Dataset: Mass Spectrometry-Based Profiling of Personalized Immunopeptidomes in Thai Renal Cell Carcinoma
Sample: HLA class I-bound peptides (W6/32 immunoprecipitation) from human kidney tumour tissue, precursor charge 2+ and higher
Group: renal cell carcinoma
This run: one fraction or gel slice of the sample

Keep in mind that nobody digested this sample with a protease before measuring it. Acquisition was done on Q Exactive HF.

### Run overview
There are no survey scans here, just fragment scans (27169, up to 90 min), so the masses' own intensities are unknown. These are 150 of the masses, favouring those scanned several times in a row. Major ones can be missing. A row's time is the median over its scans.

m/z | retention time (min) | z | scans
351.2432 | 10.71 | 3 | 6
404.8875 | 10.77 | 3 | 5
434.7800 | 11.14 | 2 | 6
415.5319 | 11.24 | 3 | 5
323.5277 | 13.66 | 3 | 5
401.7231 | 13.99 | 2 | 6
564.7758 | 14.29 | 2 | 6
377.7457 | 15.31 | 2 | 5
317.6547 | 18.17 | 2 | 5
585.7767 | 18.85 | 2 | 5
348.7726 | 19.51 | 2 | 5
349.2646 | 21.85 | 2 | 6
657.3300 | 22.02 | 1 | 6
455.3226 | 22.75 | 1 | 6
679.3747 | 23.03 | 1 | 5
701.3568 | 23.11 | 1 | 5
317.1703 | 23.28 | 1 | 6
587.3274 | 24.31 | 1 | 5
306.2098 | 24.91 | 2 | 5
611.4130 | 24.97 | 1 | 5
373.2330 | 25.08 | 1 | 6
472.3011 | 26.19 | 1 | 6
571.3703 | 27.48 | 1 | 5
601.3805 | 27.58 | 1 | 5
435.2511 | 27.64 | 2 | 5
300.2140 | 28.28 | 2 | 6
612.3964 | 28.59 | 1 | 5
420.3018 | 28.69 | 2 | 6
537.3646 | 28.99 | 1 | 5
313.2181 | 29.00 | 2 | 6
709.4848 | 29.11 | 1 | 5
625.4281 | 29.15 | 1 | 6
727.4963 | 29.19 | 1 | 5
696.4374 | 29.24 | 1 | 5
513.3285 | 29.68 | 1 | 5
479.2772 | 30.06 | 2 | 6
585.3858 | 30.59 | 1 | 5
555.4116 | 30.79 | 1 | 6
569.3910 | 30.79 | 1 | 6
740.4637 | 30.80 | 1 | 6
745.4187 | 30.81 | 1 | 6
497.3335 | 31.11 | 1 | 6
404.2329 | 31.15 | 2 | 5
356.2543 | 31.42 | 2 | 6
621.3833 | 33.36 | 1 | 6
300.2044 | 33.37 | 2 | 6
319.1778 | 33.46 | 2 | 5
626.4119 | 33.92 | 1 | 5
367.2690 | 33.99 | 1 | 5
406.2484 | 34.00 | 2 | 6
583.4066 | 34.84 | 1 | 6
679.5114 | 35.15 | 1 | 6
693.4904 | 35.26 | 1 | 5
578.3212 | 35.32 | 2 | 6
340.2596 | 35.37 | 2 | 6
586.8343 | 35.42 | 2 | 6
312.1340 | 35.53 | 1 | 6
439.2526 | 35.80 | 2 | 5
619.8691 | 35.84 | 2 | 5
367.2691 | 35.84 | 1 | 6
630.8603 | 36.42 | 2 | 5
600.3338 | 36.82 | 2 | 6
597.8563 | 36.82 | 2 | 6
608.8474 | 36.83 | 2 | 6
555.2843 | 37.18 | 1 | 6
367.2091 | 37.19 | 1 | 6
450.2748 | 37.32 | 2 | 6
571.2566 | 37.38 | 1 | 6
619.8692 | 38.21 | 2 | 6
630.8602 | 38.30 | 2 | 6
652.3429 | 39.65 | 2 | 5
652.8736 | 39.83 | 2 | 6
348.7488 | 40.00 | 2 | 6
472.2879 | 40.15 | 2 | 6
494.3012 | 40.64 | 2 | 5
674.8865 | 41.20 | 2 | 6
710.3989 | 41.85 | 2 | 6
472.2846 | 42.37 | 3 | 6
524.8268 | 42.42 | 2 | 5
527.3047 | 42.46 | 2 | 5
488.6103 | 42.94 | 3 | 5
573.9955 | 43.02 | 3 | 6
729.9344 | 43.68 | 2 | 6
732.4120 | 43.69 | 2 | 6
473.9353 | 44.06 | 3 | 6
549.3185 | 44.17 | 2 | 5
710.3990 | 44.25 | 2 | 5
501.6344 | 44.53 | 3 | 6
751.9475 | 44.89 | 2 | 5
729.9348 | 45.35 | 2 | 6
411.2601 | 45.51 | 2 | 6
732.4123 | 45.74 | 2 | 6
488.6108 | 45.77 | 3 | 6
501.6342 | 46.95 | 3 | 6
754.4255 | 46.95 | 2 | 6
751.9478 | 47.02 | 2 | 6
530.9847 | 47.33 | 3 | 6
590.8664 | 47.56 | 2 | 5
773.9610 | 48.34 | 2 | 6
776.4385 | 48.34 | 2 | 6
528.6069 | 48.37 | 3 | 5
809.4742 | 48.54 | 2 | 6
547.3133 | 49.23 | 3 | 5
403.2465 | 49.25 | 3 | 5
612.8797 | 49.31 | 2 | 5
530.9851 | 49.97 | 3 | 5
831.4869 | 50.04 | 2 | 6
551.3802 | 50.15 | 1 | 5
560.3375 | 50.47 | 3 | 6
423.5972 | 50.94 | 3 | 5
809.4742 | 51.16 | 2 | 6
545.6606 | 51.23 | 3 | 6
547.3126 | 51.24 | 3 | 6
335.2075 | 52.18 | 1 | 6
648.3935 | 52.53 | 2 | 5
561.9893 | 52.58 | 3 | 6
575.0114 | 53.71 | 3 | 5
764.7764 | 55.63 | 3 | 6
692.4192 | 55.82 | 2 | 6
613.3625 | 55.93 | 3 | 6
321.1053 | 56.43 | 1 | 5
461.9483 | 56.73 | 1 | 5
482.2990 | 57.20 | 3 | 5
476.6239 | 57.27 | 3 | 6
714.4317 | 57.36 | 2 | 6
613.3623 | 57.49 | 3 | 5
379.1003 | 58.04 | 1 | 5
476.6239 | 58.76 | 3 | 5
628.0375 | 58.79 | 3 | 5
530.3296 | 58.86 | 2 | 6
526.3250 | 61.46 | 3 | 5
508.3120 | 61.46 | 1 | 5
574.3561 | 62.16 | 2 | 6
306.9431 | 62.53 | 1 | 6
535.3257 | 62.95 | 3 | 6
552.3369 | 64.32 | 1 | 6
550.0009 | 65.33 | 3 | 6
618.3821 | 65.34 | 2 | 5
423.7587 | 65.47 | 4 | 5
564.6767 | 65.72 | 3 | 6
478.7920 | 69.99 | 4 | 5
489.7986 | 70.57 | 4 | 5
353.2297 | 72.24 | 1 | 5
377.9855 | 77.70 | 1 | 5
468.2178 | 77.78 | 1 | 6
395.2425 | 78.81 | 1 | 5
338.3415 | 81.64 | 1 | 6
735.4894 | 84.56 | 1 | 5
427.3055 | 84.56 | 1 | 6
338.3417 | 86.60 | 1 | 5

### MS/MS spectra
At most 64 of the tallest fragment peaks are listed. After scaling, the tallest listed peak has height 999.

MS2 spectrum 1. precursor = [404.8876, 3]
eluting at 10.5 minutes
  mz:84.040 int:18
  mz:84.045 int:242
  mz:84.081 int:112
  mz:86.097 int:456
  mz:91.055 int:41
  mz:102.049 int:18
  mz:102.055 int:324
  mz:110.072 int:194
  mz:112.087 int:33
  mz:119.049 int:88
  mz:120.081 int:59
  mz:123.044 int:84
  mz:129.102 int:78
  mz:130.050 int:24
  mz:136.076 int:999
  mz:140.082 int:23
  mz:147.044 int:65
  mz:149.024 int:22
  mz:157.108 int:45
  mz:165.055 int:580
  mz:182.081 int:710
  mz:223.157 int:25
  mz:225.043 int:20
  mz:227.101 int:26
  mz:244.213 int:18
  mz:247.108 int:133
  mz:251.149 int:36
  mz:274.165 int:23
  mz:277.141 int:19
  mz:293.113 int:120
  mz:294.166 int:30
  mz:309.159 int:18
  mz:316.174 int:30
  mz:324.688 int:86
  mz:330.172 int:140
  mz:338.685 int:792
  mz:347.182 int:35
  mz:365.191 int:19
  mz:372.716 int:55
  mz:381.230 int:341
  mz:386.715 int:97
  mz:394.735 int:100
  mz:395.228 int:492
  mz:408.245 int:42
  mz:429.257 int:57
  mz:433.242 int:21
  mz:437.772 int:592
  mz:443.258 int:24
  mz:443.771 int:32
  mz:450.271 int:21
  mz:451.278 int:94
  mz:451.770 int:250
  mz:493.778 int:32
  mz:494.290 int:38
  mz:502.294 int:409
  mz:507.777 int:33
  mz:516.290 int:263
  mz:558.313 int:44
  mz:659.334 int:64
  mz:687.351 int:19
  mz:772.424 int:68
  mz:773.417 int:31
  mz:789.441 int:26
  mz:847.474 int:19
Peptide matches: {"RHRPELIEY": 0.99}
Protein: Alpha-actinin-4 (ACTN4, O43707)
Interpreted peaks:
ion	m/z
y1 +Y	182.081
b2 +RH	294.166
b3 +R	450.271
b4^2 +P	274.165
b5^2 +E	338.685
b6 +L	789.441
b6^2	395.228
b7^2 +I	451.770
b8^2 +E	516.290
y2-18	293.113
b2-17	277.141
b3-17	433.242
b5-17	659.334
b5-17^2	330.172
b6-17	772.424
b6-17^2	386.715
b7-17^2	443.258
b8-17^2	507.777
internal PE	227.101
imm E-18	84.045
imm L/I	86.097
imm E	102.055
imm H	110.072
imm R-17	112.087
imm Y	136.076

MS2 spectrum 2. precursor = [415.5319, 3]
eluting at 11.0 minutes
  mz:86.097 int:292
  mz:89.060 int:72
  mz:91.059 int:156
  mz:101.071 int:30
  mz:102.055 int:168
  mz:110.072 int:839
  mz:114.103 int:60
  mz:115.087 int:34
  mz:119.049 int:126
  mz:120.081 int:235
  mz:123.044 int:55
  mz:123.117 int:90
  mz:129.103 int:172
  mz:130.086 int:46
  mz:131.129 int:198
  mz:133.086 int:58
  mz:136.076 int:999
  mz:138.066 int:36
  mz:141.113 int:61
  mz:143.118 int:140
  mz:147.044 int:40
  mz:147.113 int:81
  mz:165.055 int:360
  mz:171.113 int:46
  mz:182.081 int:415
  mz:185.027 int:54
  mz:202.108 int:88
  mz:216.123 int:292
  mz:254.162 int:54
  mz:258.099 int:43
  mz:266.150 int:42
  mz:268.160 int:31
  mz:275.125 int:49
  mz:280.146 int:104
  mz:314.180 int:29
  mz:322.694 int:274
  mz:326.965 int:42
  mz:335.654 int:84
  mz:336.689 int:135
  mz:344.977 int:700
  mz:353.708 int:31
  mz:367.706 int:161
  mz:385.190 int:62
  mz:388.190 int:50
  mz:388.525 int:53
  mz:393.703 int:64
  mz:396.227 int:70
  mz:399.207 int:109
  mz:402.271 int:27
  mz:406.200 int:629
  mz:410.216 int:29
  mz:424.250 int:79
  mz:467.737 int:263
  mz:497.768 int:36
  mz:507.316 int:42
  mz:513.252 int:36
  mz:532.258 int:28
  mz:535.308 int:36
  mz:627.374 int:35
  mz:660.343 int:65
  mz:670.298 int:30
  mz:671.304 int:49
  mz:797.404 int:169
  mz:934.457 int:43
Peptide matches: {"HHRQIFDEY": 0.99}
Protein: MOB-like protein phocein (MOB4, Q9Y3A3)
Interpreted peaks:
ion	m/z
y1 +Y	182.081
b2 +HH	275.125
b2^2	138.066
b4^2 +RQ	280.146
b5^2 +I	336.689
b7 +FD	934.457
b7^2	467.737
b8^2 +E	532.258
internal HRQI	535.308
imm L/I	86.097
imm Q	101.071
imm E	102.055
imm H	110.072
imm F	120.081
imm Y	136.076

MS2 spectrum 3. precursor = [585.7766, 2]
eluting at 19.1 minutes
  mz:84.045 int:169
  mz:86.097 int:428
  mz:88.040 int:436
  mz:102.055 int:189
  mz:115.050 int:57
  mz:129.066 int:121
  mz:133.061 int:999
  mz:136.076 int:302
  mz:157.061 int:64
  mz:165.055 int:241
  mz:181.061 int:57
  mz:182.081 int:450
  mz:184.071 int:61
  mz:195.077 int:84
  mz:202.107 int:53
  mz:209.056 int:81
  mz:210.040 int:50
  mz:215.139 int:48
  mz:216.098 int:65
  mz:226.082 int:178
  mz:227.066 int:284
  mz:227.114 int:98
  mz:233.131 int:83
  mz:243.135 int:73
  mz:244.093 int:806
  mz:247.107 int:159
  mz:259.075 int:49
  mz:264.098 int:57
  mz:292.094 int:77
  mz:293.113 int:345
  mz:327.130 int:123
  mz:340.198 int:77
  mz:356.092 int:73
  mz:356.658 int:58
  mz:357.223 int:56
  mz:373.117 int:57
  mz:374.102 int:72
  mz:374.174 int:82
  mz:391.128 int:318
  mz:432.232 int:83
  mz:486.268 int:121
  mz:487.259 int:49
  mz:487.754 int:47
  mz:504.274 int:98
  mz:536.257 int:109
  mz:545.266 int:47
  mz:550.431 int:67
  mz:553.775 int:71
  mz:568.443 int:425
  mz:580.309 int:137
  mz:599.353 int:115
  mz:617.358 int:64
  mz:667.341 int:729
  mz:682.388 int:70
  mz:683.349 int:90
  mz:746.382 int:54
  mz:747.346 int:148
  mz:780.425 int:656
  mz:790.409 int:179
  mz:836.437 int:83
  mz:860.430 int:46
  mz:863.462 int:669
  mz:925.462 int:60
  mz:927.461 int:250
Peptide matches: {"DQM(+15.99)ISRIEY": 0.99}
Protein: Casein kinase I isoform delta (CSNK1D, P48730) (or a close relative)
Interpreted peaks:
ion	m/z
y1 +Y	182.081
y4 +RIE	580.309
y5 +S	667.341
y6 +I	780.425
y7 +M(+15.99)	927.461
b2 +DQ	244.093
b3 +M(+15.99)	391.128
b6 +ISR	747.346
b6^2	374.174
b7 +I	860.430
y2-18	293.113
y7-64	863.462
b2-18	226.082
b2-17	227.066
b3-64	327.130
b3-18	373.117
b3-17	374.102
b6-64	683.349
a1	88.040
a2	216.098
prec-64^2	553.775
internal IE-28	215.139
internal IE	243.135
internal ISR	357.223
internal SRIE	486.268
imm E-18	84.045
imm L/I	86.097
imm E	102.055
imm Y	136.076

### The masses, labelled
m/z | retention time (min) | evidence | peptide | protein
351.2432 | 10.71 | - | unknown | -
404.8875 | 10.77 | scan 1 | RHRPELIEY | ACTN4
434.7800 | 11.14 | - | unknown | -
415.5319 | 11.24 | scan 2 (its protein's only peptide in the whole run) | HHRQIFDEY | MOB4 (rests on one peptide)
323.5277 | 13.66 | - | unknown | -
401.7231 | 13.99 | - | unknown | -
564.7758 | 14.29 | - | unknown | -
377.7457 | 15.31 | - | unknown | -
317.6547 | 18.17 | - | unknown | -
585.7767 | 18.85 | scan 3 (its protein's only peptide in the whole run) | DQM(+15.99)ISRIEY | CSNK1D (or a close relative) (rests on one peptide)
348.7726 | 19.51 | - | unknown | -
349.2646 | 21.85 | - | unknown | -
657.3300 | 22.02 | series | probably an ethoxylated polymer, one of a series 44.026 Da apart in neutral mass | -
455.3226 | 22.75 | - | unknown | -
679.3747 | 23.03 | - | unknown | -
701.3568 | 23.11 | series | probably an ethoxylated polymer, one of a series 44.026 Da apart in neutral mass | -
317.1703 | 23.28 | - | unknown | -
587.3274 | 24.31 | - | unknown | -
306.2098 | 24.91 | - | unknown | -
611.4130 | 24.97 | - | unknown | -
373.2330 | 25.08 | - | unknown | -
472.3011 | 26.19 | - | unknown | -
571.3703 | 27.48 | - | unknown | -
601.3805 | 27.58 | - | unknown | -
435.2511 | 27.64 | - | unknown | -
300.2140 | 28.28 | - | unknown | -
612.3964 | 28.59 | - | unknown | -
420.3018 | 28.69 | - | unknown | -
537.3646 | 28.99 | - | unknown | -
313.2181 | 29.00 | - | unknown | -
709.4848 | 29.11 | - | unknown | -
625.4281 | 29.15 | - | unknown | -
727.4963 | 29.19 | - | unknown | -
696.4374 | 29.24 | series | probably an ethoxylated polymer, one of a series 44.026 Da apart in neutral mass | -
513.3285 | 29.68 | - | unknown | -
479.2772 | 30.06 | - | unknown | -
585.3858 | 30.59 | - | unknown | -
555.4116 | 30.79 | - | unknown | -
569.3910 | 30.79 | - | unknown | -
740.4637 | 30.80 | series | probably an ethoxylated polymer, one of a series 44.026 Da apart in neutral mass | -
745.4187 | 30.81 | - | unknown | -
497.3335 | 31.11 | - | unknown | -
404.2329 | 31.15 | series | probably an ethoxylated polymer, one of a series 44.026 Da apart in neutral mass | -
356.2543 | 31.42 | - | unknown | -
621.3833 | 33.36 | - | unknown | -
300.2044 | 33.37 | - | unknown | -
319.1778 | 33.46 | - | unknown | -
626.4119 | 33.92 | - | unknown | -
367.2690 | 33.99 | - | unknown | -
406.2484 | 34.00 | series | probably an ethoxylated polymer, one of a series 44.026 Da apart in neutral mass | -
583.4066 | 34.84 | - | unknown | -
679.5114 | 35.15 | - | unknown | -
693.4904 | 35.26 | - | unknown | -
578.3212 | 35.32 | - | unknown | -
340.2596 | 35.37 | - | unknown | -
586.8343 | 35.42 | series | probably an ethoxylated polymer, one of a series 44.026 Da apart in neutral mass | -
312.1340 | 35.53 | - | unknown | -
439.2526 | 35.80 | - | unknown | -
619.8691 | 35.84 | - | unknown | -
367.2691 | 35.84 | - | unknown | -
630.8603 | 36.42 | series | probably an ethoxylated polymer, one of a series 44.026 Da apart in neutral mass | -
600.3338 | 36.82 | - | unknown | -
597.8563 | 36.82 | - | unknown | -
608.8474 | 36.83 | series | probably an ethoxylated polymer, one of a series 44.026 Da apart in neutral mass | -
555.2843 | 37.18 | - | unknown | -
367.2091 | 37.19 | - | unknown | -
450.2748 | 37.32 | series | probably an ethoxylated polymer, one of a series 44.026 Da apart in neutral mass | -
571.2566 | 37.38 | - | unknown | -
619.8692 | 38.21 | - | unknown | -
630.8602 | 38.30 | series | probably an ethoxylated polymer, one of a series 44.026 Da apart in neutral mass | -
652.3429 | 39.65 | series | probably an ethoxylated polymer, one of a series 44.026 Da apart in neutral mass | -
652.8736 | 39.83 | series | probably an ethoxylated polymer, one of a series 44.026 Da apart in neutral mass | -
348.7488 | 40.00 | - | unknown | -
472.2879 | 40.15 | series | probably an ethoxylated polymer, one of a series 44.026 Da apart in neutral mass | -
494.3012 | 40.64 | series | probably an ethoxylated polymer, one of a series 44.026 Da apart in neutral mass | -
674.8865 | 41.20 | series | probably an ethoxylated polymer, one of a series 44.026 Da apart in neutral mass | -
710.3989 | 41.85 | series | probably an ethoxylated polymer, one of a series 44.026 Da apart in neutral mass | -
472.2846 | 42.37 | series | probably an ethoxylated polymer, one of a series 44.026 Da apart in neutral mass | -
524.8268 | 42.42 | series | probably an ethoxylated polymer, one of a series 44.026 Da apart in neutral mass | -
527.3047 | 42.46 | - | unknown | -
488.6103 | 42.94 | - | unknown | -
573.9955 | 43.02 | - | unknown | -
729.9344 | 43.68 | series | probably an ethoxylated polymer, one of a series 44.026 Da apart in neutral mass | -
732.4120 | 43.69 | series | probably an ethoxylated polymer, one of a series 44.026 Da apart in neutral mass | -
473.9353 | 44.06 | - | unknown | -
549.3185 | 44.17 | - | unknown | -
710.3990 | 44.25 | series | probably an ethoxylated polymer, one of a series 44.026 Da apart in neutral mass | -
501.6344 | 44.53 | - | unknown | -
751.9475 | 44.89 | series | probably an ethoxylated polymer, one of a series 44.026 Da apart in neutral mass | -
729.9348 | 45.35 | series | probably an ethoxylated polymer, one of a series 44.026 Da apart in neutral mass | -
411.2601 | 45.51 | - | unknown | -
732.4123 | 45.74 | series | probably an ethoxylated polymer, one of a series 44.026 Da apart in neutral mass | -
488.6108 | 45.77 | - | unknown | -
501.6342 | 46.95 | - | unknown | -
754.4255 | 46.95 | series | probably an ethoxylated polymer, one of a series 44.026 Da apart in neutral mass | -
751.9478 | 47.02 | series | probably an ethoxylated polymer, one of a series 44.026 Da apart in neutral mass | -
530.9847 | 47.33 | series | probably an ethoxylated polymer, one of a series 44.026 Da apart in neutral mass | -
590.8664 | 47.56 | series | probably an ethoxylated polymer, one of a series 44.026 Da apart in neutral mass | -
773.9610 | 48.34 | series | probably an ethoxylated polymer, one of a series 44.026 Da apart in neutral mass | -
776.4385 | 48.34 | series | probably an ethoxylated polymer, one of a series 44.026 Da apart in neutral mass | -
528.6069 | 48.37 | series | probably an ethoxylated polymer, one of a series 44.026 Da apart in neutral mass | -
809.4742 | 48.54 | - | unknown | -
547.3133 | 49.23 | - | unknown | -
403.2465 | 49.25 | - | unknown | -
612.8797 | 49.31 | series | probably an ethoxylated polymer, one of a series 44.026 Da apart in neutral mass | -
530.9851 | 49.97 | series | probably an ethoxylated polymer, one of a series 44.026 Da apart in neutral mass | -
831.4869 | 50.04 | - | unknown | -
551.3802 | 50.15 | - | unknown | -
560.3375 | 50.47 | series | probably an ethoxylated polymer, one of a series 44.026 Da apart in neutral mass | -
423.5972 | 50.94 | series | probably an ethoxylated polymer, one of a series 44.026 Da apart in neutral mass | -
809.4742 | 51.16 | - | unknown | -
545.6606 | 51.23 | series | probably an ethoxylated polymer, one of a series 44.026 Da apart in neutral mass | -
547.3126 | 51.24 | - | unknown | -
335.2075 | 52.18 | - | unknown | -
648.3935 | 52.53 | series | probably an ethoxylated polymer, one of a series 44.026 Da apart in neutral mass | -
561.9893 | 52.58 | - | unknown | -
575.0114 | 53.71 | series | probably an ethoxylated polymer, one of a series 44.026 Da apart in neutral mass | -
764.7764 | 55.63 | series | probably an ethoxylated polymer, one of a series 44.026 Da apart in neutral mass | -
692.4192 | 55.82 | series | probably an ethoxylated polymer, one of a series 44.026 Da apart in neutral mass | -
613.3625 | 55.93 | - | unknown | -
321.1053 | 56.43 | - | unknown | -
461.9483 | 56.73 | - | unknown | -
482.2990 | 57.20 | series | probably an ethoxylated polymer, one of a series 44.026 Da apart in neutral mass | -
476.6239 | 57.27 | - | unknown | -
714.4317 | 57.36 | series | probably an ethoxylated polymer, one of a series 44.026 Da apart in neutral mass | -
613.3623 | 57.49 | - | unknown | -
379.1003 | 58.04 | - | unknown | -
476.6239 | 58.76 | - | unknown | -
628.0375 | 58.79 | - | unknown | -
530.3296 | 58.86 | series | probably an ethoxylated polymer, one of a series 44.026 Da apart in neutral mass | -
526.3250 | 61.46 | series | probably an ethoxylated polymer, one of a series 44.026 Da apart in neutral mass | -
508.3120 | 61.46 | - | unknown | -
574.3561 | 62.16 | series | probably an ethoxylated polymer, one of a series 44.026 Da apart in neutral mass | -
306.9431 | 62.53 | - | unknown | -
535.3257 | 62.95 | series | probably an ethoxylated polymer, one of a series 44.026 Da apart in neutral mass | -
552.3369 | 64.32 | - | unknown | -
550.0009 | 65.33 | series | probably an ethoxylated polymer, one of a series 44.026 Da apart in neutral mass | -
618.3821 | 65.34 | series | probably an ethoxylated polymer, one of a series 44.026 Da apart in neutral mass | -
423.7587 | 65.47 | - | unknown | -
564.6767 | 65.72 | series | probably an ethoxylated polymer, one of a series 44.026 Da apart in neutral mass | -
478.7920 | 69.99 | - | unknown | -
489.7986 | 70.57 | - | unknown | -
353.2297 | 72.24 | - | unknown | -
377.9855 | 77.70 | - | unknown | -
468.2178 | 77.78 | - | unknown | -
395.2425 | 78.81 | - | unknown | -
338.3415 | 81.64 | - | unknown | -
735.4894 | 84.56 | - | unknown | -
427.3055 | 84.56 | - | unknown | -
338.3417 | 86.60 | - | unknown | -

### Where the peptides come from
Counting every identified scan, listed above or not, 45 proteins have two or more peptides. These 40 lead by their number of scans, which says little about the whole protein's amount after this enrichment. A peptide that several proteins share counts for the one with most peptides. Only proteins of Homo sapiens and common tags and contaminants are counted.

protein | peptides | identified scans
Perilipin-2 (PLIN2, Q99541) | 3 | 15
Nesprin-2 (SYNE2, Q8WXH0) | 5 | 8
Plectin (PLEC, Q15149) | 3 | 5
Alpha-actinin-4 (ACTN4, O43707) | 2 | 5
6-phosphofructo-2-kinase/fructose-2,6-bisphosphatase 3 (PFKFB3, Q16875) (or a close relative) | 2 | 5
Dipeptidyl peptidase 9 (DPP9, Q86TI2) (or a close relative) | 2 | 4
Phospholipase A and acyltransferase 4 (PLAAT4, Q9UL19) | 2 | 4
Betaine--homocysteine S-methyltransferase 1 (BHMT, Q93088) | 2 | 4
Elongation factor 2 (EEF2, P13639) | 2 | 4
Protein numb homolog (NUMB, P49757) | 3 | 3
Fructose-bisphosphate aldolase C (ALDOC, P09972) | 2 | 3
EH domain-containing protein 2 (EHD2, Q9NZN4) | 2 | 3
Spectrin beta chain, non-erythrocytic 1 (SPTBN1, Q01082) | 2 | 3
Beta-2-microglobulin (B2M, P61769) | 2 | 3
ATP-citrate synthase (ACLY, P53396) | 2 | 3
Vimentin (VIM, P08670) | 2 | 3
Splicing factor 3B subunit 3 (SF3B3, Q15393) | 2 | 3
Chromodomain-helicase-DNA-binding protein 4 (CHD4, Q14839) | 2 | 3
L-lactate dehydrogenase A chain (LDHA, P00338) | 2 | 3
Clathrin heavy chain 1 (CLTC, Q00610) | 2 | 3
Signal recognition particle 14 kDa protein (SRP14, P37108) | 2 | 3
14-3-3 protein eta (YWHAH, Q04917) | 2 | 2
Apoptosis inhibitor 5 (API5, Q9BZZ5) | 2 | 2
E3 ubiquitin-protein ligase RNF213 (RNF213, Q63HN8) | 2 | 2
Alanine--glyoxylate aminotransferase 2, mitochondrial (AGXT2, Q9BYV1) | 2 | 2
Bromodomain adjacent to zinc finger domain protein 2A (BAZ2A, Q9UIF9) | 2 | 2
Vesicular integral-membrane protein VIP36 (LMAN2, Q12907) | 2 | 2
Cytoplasmic dynein 1 heavy chain 1 (DYNC1H1, Q14204) | 2 | 2
Pyrin and HIN domain-containing protein 1 (PYHIN1, Q6K0P9) (or a close relative) | 2 | 2
Lysophospholipase-like protein 1 (LYPLAL1, Q5VWZ2) | 2 | 2
Interleukin-32 (IL32, P24001) | 2 | 2
Ras GTPase-activating-like protein IQGAP1 (IQGAP1, P46940) | 2 | 2
Phospholipase A and acyltransferase 3 (PLAAT3, P53816) | 2 | 2
F-actin-capping protein subunit alpha-2 (CAPZA2, P47755) | 2 | 2
Endonuclease/exonuclease/phosphatase family domain-containing protein 1 (EEPD1, Q7L9B9) | 2 | 2
Transcription factor MafK (MAFK, O60675) | 2 | 2
NADH dehydrogenase [ubiquinone] 1 alpha subcomplex subunit 11 (NDUFA11, Q86Y39) | 2 | 2
Arginine/serine-rich coiled-coil protein 2 (RSRC2, Q7L4I2) | 2 | 2
Glycogen phosphorylase, brain form (PYGB, P11216) (or a close relative) | 2 | 2
Transcription elongation factor SPT5 (SUPT5H, O00267) | 2 | 2